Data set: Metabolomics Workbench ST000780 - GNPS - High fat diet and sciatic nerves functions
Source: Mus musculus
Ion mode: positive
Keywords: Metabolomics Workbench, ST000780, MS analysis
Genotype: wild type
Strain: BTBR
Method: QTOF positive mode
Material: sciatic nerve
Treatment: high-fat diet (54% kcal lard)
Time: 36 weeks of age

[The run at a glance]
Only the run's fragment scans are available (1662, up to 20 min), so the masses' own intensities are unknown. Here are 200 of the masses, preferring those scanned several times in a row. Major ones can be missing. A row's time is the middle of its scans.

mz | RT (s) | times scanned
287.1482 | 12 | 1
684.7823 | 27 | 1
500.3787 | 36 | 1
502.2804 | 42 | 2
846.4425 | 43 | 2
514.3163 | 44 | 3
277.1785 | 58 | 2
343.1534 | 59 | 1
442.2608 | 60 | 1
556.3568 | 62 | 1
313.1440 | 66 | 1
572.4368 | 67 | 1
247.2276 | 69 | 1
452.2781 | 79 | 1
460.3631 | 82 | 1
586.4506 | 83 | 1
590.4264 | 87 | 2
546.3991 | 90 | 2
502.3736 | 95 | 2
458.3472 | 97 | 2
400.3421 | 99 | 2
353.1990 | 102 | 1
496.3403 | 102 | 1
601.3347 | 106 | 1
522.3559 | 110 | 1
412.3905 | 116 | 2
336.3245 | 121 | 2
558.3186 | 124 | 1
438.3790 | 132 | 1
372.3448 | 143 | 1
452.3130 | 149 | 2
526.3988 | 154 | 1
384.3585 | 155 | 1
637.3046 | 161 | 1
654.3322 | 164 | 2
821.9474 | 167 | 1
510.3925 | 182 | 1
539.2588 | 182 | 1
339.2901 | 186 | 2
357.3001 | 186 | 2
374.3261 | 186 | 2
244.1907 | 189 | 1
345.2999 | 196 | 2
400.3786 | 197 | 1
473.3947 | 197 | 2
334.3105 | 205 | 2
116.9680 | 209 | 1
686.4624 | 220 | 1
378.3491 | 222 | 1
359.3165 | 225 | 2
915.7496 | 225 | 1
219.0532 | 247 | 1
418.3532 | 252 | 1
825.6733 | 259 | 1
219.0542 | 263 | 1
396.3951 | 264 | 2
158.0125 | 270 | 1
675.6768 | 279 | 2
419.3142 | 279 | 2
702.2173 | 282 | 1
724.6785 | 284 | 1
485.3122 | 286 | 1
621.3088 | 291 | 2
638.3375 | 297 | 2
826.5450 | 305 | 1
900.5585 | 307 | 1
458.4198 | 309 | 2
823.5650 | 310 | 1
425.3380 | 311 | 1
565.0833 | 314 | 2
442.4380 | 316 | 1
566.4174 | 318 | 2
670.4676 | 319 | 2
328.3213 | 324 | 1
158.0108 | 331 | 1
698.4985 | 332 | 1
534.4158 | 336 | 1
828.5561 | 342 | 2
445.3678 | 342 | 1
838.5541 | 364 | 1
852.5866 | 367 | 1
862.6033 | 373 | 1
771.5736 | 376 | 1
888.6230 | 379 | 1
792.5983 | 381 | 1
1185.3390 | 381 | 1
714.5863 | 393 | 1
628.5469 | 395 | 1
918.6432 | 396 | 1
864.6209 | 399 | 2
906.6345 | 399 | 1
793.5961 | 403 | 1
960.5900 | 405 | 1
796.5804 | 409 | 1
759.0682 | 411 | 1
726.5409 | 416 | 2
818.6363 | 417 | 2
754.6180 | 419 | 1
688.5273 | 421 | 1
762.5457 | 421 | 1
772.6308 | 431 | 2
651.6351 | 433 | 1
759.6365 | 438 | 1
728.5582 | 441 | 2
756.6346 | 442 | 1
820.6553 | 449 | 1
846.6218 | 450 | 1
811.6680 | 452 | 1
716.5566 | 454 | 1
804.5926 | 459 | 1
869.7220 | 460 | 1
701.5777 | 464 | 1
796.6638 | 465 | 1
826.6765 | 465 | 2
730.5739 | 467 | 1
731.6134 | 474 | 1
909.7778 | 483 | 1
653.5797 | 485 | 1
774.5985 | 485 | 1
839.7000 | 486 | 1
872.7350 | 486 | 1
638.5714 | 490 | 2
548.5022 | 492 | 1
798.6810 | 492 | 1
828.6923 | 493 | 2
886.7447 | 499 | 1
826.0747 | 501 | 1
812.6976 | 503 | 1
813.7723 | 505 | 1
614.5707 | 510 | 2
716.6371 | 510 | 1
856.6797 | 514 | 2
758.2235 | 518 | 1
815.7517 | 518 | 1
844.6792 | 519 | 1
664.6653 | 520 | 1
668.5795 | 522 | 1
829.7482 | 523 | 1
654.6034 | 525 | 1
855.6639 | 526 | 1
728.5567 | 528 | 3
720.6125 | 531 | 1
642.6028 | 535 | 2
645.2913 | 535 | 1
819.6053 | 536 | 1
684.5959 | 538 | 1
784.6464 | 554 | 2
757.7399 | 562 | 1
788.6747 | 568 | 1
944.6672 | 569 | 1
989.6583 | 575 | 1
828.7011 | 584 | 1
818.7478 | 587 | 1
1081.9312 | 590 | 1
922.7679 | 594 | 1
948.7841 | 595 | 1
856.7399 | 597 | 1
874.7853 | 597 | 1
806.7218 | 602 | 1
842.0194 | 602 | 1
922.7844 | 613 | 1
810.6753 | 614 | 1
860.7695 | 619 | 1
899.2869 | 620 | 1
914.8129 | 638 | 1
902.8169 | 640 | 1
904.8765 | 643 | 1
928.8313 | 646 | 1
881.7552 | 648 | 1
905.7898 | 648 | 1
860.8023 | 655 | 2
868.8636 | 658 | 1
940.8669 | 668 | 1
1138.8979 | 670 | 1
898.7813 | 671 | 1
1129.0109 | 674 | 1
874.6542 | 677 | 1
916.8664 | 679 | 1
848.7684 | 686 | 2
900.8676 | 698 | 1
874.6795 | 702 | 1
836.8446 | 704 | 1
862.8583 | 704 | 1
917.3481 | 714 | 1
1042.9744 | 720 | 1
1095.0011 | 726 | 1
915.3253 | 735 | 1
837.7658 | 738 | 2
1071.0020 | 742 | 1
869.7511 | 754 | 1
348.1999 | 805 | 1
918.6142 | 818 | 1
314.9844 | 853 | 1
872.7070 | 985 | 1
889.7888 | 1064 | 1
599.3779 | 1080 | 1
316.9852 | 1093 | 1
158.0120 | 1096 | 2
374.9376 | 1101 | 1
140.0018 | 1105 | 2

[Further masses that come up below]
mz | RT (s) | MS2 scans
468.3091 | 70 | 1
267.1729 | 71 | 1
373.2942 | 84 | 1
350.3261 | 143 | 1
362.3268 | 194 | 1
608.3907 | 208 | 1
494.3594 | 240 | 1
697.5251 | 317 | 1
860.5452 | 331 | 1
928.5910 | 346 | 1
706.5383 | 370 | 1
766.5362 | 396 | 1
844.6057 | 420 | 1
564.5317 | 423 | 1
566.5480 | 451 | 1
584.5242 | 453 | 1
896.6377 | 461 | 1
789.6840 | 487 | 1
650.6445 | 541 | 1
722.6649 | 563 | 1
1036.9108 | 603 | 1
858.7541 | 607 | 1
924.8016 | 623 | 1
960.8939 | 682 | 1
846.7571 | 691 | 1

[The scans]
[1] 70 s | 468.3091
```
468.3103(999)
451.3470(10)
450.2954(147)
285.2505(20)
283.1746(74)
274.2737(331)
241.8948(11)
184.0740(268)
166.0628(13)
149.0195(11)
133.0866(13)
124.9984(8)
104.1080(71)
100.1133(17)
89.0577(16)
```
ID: [M+H]+ of LPC 14:0, C22H46NO7P (rule-based lipid annotation).
Annotated peaks: 100.1133 C6H14N+; 104.1080 C5H14NO+; 133.0866 C6H13O3+; 166.0628 C5H13NO3P+; 184.0740 C5H15NO4P+; 274.2737 C16H36NO2+; 450.2954 C22H45NO6P+ (H2O lost); 468.3103 C22H47NO7P+ precursor

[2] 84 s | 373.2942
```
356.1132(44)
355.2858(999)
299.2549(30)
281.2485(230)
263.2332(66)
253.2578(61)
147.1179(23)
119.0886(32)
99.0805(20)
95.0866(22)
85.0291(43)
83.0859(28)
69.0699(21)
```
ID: Tentatively the lipid MG 18:1;O (C21H40O5, [M+H]+). Estimated probability 0.66.
Annotated peaks: 85.0291 C4H5O2+; 281.2485 C18H33O2+ (C3H8O3 lost); 355.2858 C21H39O4+ (H2O lost)

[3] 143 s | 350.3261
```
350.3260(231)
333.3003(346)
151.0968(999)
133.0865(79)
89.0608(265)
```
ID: [M+NH4]+ of C19H40O4; a weak lead is 2-[2-(2-tridecoxyethoxy)ethoxy]ethanol, CCCCCCCCCCCCCOCCOCCOCCO or something close to it. Estimated probability 0.51. Class: Organooxygen compounds.
Annotated peaks: 151.0968 C6H15O4+; 333.3003 C19H41O4+ (NH3 lost); 350.3260 C19H44NO4+ precursor

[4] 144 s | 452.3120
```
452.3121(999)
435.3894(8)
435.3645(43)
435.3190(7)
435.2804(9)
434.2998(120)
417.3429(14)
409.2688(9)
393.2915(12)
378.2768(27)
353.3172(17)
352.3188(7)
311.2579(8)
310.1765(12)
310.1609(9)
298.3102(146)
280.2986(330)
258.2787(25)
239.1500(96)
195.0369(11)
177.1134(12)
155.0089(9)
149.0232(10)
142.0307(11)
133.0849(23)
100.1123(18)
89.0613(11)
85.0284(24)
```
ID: [M+H]+ of LPE O-17:1, C22H46NO6P. Estimated probability 0.92.
Annotated peaks: 85.0284 C4H5O2+; 100.1123 C6H14N+; 258.2787 C16H36NO+; 280.2986 C19H38N+; 298.3102 C19H40NO+; 378.2768 C19H41NO4P+ (C3H6O2 lost); 452.3121 C22H47NO6P+ precursor

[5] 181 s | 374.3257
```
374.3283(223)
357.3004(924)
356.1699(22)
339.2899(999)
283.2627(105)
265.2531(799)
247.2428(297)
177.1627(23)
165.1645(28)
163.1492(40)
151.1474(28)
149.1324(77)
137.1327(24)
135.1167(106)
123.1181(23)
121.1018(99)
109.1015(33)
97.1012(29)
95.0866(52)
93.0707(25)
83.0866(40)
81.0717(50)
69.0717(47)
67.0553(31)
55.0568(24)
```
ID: [M+NH4]+ of MG 18:1, C21H40O4. Estimated probability 0.91.
Annotated peaks: 95.0866 C7H11+; 121.1018 C9H13+; 135.1167 C10H15+; 149.1324 C11H17+; 247.2428 C18H31+; 265.2531 C18H33O+; 283.2627 C18H35O2+ (C3H9NO2 lost); 339.2899 C21H39O3+ (H2O + NH3 lost); 357.3004 C21H41O4+ (NH3 lost); 374.3283 C21H44NO4+ precursor

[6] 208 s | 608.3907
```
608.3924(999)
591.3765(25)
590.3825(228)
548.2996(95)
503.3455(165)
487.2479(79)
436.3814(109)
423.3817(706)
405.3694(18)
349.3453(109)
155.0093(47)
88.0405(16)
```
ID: Tentatively the lipid LPS 24:1 (C30H58NO9P, [M+H]+). Estimated probability 0.64.
Annotated peaks: 349.3453 C24H45O+; 423.3817 C27H51O3+; 436.3814 C27H50NO3+; 590.3825 C30H57NO8P+ (H2O lost); 608.3924 C30H59NO9P+ precursor

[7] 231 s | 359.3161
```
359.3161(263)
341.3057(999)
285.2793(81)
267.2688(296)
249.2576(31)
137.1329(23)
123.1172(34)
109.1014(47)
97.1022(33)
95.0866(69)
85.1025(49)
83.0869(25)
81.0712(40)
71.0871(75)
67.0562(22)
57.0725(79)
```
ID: Level 3: C21H42O4 | [M+H]+ | MG 18:0 or isomer.
Annotated peaks: 95.0866 C7H11+; 97.1022 C7H13+; 109.1014 C8H13+; 123.1172 C9H15+; 137.1329 C10H17+; 249.2576 C18H33+; 267.2688 C18H35O+ (C3H8O3 lost); 285.2793 C18H37O2+ (C3H6O2 lost); 341.3057 C21H41O3+ (H2O lost); 359.3161 C21H43O4+ precursor

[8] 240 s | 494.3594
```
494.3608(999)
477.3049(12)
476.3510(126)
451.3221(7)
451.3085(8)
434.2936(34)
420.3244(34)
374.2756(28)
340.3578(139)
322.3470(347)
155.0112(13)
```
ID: [M+H]+ of LPE O-20:1, C25H52NO6P. Estimated probability 0.90.
Annotated peaks: 322.3470 C22H44N+; 340.3578 C22H46NO+; 420.3244 C22H47NO4P+ (C3H6O2 lost); 476.3510 C25H51NO5P+ (H2O lost); 494.3608 C25H53NO6P+ precursor

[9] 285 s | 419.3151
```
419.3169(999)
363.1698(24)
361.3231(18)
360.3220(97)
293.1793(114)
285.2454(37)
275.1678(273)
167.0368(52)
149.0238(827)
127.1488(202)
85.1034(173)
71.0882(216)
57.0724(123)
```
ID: [M+H]+ of C26H42O4; a weak lead is Diisononyl phthalate, CC(C)CCCCCCOC(=O)c1ccccc1C(=O)OCCCCCCC(C)C or something close to it. This scan alone may not settle the call. Estimated probability 0.50.
Annotated peaks: 127.1488 C9H19+; 149.0238 C8H5O3+; 419.3169 C26H43O4+ precursor

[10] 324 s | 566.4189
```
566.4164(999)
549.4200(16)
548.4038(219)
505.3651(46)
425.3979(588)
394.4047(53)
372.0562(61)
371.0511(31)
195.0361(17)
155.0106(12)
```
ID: LPE 24:0, C29H60NO7P, [M+H]+; lysophosphatidylethanolamine by its class-specific fragments.
Annotated peaks: 394.4047 C26H52NO+; 425.3979 C27H53O3+; 505.3651 C27H54O6P+ (C2H7NO lost); 566.4164 C29H61NO7P+ precursor

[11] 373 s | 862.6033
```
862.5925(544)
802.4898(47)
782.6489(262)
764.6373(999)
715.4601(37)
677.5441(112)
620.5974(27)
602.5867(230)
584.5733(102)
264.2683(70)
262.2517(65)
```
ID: [M+H]+ of SHexCer 40:2;O2, C46H87NO11S. Estimated probability 0.98.
Annotated peaks: 262.2517 C18H32N+; 264.2683 C18H34N+; 602.5867 C40H76NO2+; 764.6373 C46H86NO7+ (H2O4S lost); 782.6489 C46H88NO8+ (SO3 lost)

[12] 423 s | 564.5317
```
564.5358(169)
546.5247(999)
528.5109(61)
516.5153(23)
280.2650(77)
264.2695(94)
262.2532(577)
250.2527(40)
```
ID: Tentatively the lipid Cer 36:2;O2 (C36H69NO3, [M+H]+). Estimated probability 0.58.
Annotated peaks: 262.2532 C18H32N+; 264.2695 C18H34N+; 280.2650 C18H34NO+; 528.5109 C36H66NO+ (2 H2O lost); 546.5247 C36H68NO2+ (H2O lost); 564.5358 C36H70NO3+ precursor

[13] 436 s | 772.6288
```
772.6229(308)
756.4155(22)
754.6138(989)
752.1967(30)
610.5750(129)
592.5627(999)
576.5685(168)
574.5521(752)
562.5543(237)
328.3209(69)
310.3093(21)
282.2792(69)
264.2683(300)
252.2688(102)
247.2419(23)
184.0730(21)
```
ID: [M+H]+ of HexCer 38:1;O3, C44H85NO9. Estimated probability 0.98.
Annotated peaks: 252.2688 C17H34N+; 264.2683 C18H34N+; 282.2792 C18H36NO+; 328.3209 C20H42NO2+; 562.5543 C37H72NO2+; 576.5685 C38H74NO2+; 592.5627 C38H74NO3+; 610.5750 C38H76NO4+; 772.6229 C44H86NO9+ precursor

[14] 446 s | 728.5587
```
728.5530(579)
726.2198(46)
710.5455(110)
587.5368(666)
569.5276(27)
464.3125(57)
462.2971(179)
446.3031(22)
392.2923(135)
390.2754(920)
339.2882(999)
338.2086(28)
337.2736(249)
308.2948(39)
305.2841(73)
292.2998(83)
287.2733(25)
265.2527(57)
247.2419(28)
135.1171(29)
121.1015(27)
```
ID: [M+H]+ of C41H78NO7P. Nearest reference: PE O-36:3; the fit is partial.
Annotated peaks: 121.1015 C9H13+; 135.1171 C10H15+; 265.2527 C18H33O+; 292.2998 C20H38N+; 305.2841 C21H37O+; 308.2948 C20H38NO+; 339.2882 C21H39O3+; 390.2754 C20H41NO4P+; 446.3031 C23H45NO5P+; 462.2971 C23H45NO6P+; 587.5368 C39H71O3+; 710.5455 C41H77NO6P+ (H2O lost); 728.5530 C41H79NO7P+ precursor

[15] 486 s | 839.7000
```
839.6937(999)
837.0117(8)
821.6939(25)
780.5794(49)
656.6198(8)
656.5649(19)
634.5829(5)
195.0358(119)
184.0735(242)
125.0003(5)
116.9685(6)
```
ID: Lipid: SM 44:3;O2 (C49H95N2O6P, [M+H]+).
Annotated peaks: 184.0735 C5H15NO4P+; 821.6939 C49H94N2O5P+ (H2O lost); 839.6937 C49H96N2O6P+ precursor

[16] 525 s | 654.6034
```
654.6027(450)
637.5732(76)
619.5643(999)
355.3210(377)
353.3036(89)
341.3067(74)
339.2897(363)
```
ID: diacylglycerol; DG 18:1_19:0; C40H76O5; [M+NH4]+.
Annotated peaks: 339.2897 C21H39O3+; 341.3067 C21H41O3+; 353.3036 C22H41O3+; 355.3210 C22H43O3+; 619.5643 C40H75O4+ (H2O + NH3 lost); 637.5732 C40H77O5+ (NH3 lost); 654.6027 C40H80NO5+ precursor

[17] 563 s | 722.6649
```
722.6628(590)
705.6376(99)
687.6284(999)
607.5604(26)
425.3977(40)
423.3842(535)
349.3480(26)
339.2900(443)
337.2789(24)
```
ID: DG 18:1_24:1, C45H84O5, [M+NH4]+; diacylglycerol by its class-specific fragments.
Annotated peaks: 339.2900 C21H39O3+; 423.3842 C27H51O3+; 687.6284 C45H83O4+ (H2O + NH3 lost); 705.6376 C45H85O5+ (NH3 lost); 722.6628 C45H88NO5+ precursor

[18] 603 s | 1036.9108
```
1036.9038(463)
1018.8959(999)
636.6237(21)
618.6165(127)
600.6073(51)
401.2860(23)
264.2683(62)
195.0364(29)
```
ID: Probably HexCer 57:2;O3, C63H121NO9, as [M+H]+. Estimated probability 0.79.
Annotated peaks: 264.2683 C18H34N+; 600.6073 C41H78NO+; 618.6165 C41H80NO2+; 1018.8959 C63H120NO8+ (H2O lost); 1036.9038 C63H122NO9+ precursor

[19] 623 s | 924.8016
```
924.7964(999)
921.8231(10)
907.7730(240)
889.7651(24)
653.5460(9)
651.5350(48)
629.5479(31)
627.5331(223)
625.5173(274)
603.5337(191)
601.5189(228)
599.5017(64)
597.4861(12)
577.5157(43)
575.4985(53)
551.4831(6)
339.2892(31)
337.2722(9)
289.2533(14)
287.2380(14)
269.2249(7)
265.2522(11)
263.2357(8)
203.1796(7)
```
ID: Lipid: TG 56:6 (C59H102O6, [M+NH4]+).
Annotated peaks: 287.2380 C20H31O+; 289.2533 C20H33O+; 339.2892 C21H39O3+; 577.5157 C37H69O4+; 597.4861 C39H65O4+; 599.5017 C39H67O4+; 601.5189 C39H69O4+; 603.5337 C39H71O4+; 625.5173 C41H69O4+; 627.5331 C41H71O4+; 629.5479 C41H73O4+; 651.5350 C43H71O4+; 889.7651 C59H101O5+ (H2O + NH3 lost); 907.7730 C59H103O6+ (NH3 lost); 924.7964 C59H106NO6+ precursor

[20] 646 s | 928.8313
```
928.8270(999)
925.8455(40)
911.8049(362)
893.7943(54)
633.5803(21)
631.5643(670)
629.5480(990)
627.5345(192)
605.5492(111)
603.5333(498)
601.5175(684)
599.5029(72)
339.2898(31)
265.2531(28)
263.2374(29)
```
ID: triacylglycerol; TG 56:4; C59H106O6; [M+NH4]+.
Annotated peaks: 599.5029 C39H67O4+; 601.5175 C39H69O4+; 603.5333 C39H71O4+; 605.5492 C39H73O4+; 627.5345 C41H71O4+; 629.5480 C41H73O4+; 631.5643 C41H75O4+; 893.7943 C59H105O5+ (H2O + NH3 lost); 911.8049 C59H107O6+ (NH3 lost); 928.8270 C59H110NO6+ precursor

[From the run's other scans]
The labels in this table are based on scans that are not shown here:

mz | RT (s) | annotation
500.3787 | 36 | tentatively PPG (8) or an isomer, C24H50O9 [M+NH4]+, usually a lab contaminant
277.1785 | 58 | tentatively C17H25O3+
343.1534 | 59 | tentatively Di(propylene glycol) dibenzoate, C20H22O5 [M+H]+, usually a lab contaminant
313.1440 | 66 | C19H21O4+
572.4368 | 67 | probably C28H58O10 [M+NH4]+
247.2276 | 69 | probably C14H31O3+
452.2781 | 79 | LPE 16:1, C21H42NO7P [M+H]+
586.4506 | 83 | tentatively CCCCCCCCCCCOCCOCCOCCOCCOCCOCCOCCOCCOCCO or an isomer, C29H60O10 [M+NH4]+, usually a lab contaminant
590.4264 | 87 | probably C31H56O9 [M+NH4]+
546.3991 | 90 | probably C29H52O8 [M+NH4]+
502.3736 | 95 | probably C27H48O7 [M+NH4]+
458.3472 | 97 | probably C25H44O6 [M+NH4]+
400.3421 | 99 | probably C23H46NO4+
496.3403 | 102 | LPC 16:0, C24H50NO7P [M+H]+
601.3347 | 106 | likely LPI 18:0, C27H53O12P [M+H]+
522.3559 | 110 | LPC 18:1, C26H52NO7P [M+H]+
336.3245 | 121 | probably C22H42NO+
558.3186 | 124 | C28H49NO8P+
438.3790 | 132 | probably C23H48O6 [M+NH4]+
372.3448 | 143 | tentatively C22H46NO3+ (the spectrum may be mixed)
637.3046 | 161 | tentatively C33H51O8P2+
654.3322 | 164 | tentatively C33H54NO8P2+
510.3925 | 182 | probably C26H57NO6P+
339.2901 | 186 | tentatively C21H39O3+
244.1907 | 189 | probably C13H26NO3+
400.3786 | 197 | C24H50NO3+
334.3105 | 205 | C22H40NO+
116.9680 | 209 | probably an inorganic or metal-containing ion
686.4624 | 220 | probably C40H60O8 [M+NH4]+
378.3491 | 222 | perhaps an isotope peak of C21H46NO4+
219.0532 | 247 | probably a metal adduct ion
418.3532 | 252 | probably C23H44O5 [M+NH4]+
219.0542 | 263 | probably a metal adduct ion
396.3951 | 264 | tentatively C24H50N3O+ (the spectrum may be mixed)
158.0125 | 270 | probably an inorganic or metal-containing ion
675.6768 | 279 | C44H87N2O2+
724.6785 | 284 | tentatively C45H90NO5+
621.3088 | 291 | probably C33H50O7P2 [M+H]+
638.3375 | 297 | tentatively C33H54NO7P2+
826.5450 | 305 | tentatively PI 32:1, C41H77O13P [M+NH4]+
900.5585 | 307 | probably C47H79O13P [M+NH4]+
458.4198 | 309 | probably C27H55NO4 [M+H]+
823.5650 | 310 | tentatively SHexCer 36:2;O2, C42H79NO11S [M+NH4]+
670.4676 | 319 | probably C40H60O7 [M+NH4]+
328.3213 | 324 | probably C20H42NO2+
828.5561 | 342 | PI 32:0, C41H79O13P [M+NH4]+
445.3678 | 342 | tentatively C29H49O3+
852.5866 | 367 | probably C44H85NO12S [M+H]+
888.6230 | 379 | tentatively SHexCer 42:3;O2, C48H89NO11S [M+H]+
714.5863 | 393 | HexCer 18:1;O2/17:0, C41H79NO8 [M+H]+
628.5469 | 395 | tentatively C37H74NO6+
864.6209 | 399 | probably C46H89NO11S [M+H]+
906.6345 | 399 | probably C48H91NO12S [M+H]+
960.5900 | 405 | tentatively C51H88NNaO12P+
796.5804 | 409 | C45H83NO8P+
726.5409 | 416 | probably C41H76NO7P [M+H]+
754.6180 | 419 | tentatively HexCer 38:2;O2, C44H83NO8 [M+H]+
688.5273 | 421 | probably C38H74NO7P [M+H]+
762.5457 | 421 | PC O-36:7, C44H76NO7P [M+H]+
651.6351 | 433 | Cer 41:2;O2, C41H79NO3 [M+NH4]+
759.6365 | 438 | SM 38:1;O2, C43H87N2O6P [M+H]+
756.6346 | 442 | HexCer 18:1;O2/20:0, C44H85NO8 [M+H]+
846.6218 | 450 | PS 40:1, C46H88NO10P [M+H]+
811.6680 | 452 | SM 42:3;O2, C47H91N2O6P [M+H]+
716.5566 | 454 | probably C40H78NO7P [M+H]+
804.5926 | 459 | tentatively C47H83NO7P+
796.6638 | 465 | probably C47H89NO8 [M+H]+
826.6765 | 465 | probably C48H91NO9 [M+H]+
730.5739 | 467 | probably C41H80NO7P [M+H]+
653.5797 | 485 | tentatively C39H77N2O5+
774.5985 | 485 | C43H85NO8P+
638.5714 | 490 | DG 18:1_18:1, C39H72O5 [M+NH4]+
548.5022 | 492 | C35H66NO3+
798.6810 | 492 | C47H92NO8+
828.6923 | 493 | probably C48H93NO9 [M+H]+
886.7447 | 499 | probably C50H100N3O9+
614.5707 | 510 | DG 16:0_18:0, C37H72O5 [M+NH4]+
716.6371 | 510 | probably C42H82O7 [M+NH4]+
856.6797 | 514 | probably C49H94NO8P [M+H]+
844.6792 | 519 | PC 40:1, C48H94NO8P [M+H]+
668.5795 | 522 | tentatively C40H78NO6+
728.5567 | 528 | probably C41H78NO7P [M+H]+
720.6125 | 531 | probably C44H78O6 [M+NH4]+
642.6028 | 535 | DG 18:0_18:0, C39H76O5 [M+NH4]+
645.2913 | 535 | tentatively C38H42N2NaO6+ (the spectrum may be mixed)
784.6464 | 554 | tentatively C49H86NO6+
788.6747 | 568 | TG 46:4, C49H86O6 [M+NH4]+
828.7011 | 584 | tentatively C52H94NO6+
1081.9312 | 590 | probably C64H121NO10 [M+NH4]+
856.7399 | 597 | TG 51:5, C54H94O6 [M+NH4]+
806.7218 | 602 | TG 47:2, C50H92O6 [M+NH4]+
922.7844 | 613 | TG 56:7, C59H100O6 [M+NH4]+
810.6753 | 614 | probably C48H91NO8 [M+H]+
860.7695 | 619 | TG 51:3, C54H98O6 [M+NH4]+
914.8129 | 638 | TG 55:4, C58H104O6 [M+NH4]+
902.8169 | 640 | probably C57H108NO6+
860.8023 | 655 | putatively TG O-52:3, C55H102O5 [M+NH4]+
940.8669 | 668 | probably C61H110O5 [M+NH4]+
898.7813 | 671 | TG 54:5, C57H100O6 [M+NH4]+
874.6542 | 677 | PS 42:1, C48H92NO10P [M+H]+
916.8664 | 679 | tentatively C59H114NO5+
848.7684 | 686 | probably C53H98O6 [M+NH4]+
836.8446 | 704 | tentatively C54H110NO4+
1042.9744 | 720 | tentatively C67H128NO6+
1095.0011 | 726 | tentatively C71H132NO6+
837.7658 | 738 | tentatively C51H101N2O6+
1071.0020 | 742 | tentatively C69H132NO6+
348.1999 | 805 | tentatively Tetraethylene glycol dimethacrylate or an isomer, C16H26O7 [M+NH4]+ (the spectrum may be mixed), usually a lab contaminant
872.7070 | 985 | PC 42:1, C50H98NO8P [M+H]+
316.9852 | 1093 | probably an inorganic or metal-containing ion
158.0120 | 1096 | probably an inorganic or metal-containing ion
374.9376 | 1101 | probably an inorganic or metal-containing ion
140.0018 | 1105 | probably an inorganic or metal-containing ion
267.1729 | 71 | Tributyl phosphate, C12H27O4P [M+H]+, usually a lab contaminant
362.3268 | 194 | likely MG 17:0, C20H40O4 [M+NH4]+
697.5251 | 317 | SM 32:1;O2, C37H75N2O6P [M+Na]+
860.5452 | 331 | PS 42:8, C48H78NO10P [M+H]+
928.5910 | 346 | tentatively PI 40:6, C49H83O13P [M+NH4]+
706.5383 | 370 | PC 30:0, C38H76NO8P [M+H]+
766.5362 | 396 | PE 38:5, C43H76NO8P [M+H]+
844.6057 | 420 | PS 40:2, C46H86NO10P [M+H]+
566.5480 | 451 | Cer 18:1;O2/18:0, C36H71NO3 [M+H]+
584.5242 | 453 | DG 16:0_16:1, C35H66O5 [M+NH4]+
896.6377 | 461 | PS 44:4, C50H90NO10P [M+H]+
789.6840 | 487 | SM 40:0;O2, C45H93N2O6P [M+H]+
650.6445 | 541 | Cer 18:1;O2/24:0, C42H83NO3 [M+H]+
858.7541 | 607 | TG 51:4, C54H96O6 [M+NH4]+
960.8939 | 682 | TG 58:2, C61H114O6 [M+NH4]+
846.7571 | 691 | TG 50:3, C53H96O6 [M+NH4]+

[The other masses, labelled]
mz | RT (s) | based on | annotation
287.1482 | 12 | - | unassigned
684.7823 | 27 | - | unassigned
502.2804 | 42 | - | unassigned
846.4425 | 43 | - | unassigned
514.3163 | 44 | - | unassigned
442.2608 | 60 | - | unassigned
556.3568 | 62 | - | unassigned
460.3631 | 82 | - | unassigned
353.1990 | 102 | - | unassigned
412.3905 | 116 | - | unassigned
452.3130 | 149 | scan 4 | LPE O-17:1, C22H46NO6P [M+H]+
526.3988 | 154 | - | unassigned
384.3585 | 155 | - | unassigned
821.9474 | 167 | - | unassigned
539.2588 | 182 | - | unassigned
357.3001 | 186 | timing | probably [M+H]+ of the molecule that gives 374.3261 (MG 18:1)
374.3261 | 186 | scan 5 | MG 18:1, C21H40O4 [M+NH4]+
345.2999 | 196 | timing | probably [M+H]+ of the molecule that gives 362.3268 (likely MG 17:0)
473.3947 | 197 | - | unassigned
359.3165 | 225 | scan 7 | tentatively MG 18:0 or an isomer, C21H42O4 [M+H]+
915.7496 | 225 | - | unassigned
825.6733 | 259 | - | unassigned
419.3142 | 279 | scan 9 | tentatively Diisononyl phthalate or an isomer, C26H42O4 [M+H]+, usually a lab contaminant
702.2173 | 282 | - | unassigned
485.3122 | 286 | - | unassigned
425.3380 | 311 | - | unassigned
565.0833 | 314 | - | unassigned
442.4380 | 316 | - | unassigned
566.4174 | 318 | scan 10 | LPE 24:0, C29H60NO7P [M+H]+
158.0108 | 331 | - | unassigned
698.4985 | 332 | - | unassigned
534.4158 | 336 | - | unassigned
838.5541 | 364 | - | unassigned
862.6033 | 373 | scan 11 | SHexCer 40:2;O2, C46H87NO11S [M+H]+
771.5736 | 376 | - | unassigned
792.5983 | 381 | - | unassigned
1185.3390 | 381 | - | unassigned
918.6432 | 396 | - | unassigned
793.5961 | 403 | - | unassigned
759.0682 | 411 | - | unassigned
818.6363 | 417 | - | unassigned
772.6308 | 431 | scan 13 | HexCer 38:1;O3, C44H85NO9 [M+H]+
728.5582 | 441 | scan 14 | tentatively PE O-36:3 or an isomer, C41H78NO7P [M+H]+
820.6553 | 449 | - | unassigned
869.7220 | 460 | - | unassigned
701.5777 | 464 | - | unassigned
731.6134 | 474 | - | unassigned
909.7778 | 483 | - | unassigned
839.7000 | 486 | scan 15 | SM 44:3;O2, C49H95N2O6P [M+H]+
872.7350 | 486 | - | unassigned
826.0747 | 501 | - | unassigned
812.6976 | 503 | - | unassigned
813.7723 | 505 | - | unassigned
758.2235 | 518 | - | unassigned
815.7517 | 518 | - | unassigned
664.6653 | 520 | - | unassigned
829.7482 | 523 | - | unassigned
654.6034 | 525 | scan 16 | DG 18:1_19:0, C40H76O5 [M+NH4]+
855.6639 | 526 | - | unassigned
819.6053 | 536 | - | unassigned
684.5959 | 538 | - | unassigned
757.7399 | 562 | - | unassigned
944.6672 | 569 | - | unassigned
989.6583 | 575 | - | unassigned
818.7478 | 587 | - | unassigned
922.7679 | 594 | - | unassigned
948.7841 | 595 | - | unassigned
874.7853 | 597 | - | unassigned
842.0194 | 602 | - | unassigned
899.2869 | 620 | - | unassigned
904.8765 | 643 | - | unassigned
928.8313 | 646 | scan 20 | TG 56:4, C59H106O6 [M+NH4]+
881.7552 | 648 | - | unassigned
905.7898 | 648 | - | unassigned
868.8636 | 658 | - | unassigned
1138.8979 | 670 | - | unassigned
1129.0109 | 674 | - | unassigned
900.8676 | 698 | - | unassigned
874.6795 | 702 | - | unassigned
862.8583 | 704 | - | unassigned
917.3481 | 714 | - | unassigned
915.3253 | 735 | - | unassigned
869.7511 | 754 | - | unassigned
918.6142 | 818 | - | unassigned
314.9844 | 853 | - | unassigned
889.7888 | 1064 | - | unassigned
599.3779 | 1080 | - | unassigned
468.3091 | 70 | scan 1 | LPC 14:0, C22H46NO7P [M+H]+
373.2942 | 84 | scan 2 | tentatively MG 18:1;O, C21H40O5 [M+H]+
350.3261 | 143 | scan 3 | tentatively 2-[2-(2-tridecoxyethoxy)ethoxy]ethanol or an isomer, C19H40O4 [M+NH4]+, usually a lab contaminant
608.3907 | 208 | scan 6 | tentatively LPS 24:1, C30H58NO9P [M+H]+
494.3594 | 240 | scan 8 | LPE O-20:1, C25H52NO6P [M+H]+
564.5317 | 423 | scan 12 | tentatively Cer 36:2;O2, C36H69NO3 [M+H]+
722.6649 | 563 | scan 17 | DG 18:1_24:1, C45H84O5 [M+NH4]+
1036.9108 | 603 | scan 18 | likely HexCer 57:2;O3, C63H121NO9 [M+H]+
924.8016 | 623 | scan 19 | TG 56:6, C59H102O6 [M+NH4]+

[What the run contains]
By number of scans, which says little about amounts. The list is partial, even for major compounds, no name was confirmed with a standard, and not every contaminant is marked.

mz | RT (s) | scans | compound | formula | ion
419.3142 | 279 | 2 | tentatively Diisononyl phthalate or an isomer, usually a lab contaminant | C26H42O4 | [M+H]+
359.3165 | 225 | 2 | tentatively MG 18:0 or an isomer | C21H42O4 | [M+H]+
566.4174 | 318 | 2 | LPE 24:0 | C29H60NO7P | [M+H]+
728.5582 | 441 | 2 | tentatively PE O-36:3 or an isomer | C41H78NO7P | [M+H]+
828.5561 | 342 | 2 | PI 32:0 | C41H79O13P | [M+NH4]+
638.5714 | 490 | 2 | DG 18:1_18:1 | C39H72O5 | [M+NH4]+
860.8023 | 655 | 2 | putatively TG O-52:3 | C55H102O5 | [M+NH4]+
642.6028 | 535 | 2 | DG 18:0_18:0 | C39H76O5 | [M+NH4]+
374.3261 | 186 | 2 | MG 18:1 | C21H40O4 | [M+NH4]+
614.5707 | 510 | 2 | DG 16:0_18:0 | C37H72O5 | [M+NH4]+
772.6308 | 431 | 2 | HexCer 38:1;O3 | C44H85NO9 | [M+H]+
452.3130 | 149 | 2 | LPE O-17:1 | C22H46NO6P | [M+H]+
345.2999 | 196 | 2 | likely MG 17:0 | C20H40O4 | probably [M+H]+
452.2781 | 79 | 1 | LPE 16:1 | C21H42NO7P | [M+H]+
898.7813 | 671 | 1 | TG 54:5 | C57H100O6 | [M+NH4]+
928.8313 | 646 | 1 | TG 56:4 | C59H106O6 | [M+NH4]+
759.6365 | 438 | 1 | SM 38:1;O2 | C43H87N2O6P | [M+H]+
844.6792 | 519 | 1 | PC 40:1 | C48H94NO8P | [M+H]+
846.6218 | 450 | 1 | PS 40:1 | C46H88NO10P | [M+H]+
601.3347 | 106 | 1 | likely LPI 18:0 | C27H53O12P | [M+H]+
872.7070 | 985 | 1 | PC 42:1 | C50H98NO8P | [M+H]+
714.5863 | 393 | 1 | HexCer 18:1;O2/17:0 | C41H79NO8 | [M+H]+
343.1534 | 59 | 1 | tentatively Di(propylene glycol) dibenzoate, usually a lab contaminant | C20H22O5 | [M+H]+
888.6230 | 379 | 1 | tentatively SHexCer 42:3;O2 | C48H89NO11S | [M+H]+
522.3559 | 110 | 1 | LPC 18:1 | C26H52NO7P | [M+H]+
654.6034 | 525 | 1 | DG 18:1_19:0 | C40H76O5 | [M+NH4]+
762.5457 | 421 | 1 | PC O-36:7 | C44H76NO7P | [M+H]+
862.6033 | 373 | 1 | SHexCer 40:2;O2 | C46H87NO11S | [M+H]+
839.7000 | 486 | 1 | SM 44:3;O2 | C49H95N2O6P | [M+H]+
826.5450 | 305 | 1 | tentatively PI 32:1 | C41H77O13P | [M+NH4]+
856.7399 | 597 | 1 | TG 51:5 | C54H94O6 | [M+NH4]+
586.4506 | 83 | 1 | tentatively CCCCCCCCCCCOCCOCCOCCOCCOCCOCCOCCOCCOCCO or an isomer, usually a lab contaminant | C29H60O10 | [M+NH4]+
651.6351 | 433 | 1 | Cer 41:2;O2 | C41H79NO3 | [M+NH4]+
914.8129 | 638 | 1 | TG 55:4 | C58H104O6 | [M+NH4]+
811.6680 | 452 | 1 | SM 42:3;O2 | C47H91N2O6P | [M+H]+
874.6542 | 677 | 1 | PS 42:1 | C48H92NO10P | [M+H]+
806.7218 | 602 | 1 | TG 47:2 | C50H92O6 | [M+NH4]+
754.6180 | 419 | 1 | tentatively HexCer 38:2;O2 | C44H83NO8 | [M+H]+
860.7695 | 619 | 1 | TG 51:3 | C54H98O6 | [M+NH4]+
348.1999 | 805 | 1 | tentatively Tetraethylene glycol dimethacrylate or an isomer (the spectrum may be mixed), usually a lab contaminant | C16H26O7 | [M+NH4]+
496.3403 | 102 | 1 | LPC 16:0 | C24H50NO7P | [M+H]+
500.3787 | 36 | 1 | tentatively PPG (8) or an isomer, usually a lab contaminant | C24H50O9 | [M+NH4]+
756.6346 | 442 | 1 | HexCer 18:1;O2/20:0 | C44H85NO8 | [M+H]+
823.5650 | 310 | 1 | tentatively SHexCer 36:2;O2 | C42H79NO11S | [M+NH4]+
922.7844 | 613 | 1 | TG 56:7 | C59H100O6 | [M+NH4]+
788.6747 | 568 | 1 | TG 46:4 | C49H86O6 | [M+NH4]+
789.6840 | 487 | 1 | SM 40:0;O2 | C45H93N2O6P | [M+H]+
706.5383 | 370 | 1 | PC 30:0 | C38H76NO8P | [M+H]+
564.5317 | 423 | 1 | tentatively Cer 36:2;O2 | C36H69NO3 | [M+H]+
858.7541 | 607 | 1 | TG 51:4 | C54H96O6 | [M+NH4]+
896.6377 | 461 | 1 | PS 44:4 | C50H90NO10P | [M+H]+
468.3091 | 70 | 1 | LPC 14:0 | C22H46NO7P | [M+H]+
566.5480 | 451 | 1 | Cer 18:1;O2/18:0 | C36H71NO3 | [M+H]+
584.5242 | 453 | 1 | DG 16:0_16:1 | C35H66O5 | [M+NH4]+
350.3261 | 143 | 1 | tentatively 2-[2-(2-tridecoxyethoxy)ethoxy]ethanol or an isomer, usually a lab contaminant | C19H40O4 | [M+NH4]+
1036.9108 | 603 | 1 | likely HexCer 57:2;O3 | C63H121NO9 | [M+H]+
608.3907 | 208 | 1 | tentatively LPS 24:1 | C30H58NO9P | [M+H]+
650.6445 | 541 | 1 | Cer 18:1;O2/24:0 | C42H83NO3 | [M+H]+
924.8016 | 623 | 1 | TG 56:6 | C59H102O6 | [M+NH4]+
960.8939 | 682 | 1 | TG 58:2 | C61H114O6 | [M+NH4]+
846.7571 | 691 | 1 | TG 50:3 | C53H96O6 | [M+NH4]+
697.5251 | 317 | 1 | SM 32:1;O2 | C37H75N2O6P | [M+Na]+
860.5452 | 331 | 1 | PS 42:8 | C48H78NO10P | [M+H]+
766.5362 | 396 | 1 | PE 38:5 | C43H76NO8P | [M+H]+
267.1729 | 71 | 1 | Tributyl phosphate, usually a lab contaminant | C12H27O4P | [M+H]+
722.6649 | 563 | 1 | DG 18:1_24:1 | C45H84O5 | [M+NH4]+
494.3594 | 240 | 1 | LPE O-20:1 | C25H52NO6P | [M+H]+
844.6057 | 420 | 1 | PS 40:2 | C46H86NO10P | [M+H]+
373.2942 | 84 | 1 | tentatively MG 18:1;O | C21H40O5 | [M+H]+
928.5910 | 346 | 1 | tentatively PI 40:6 | C49H83O13P | [M+NH4]+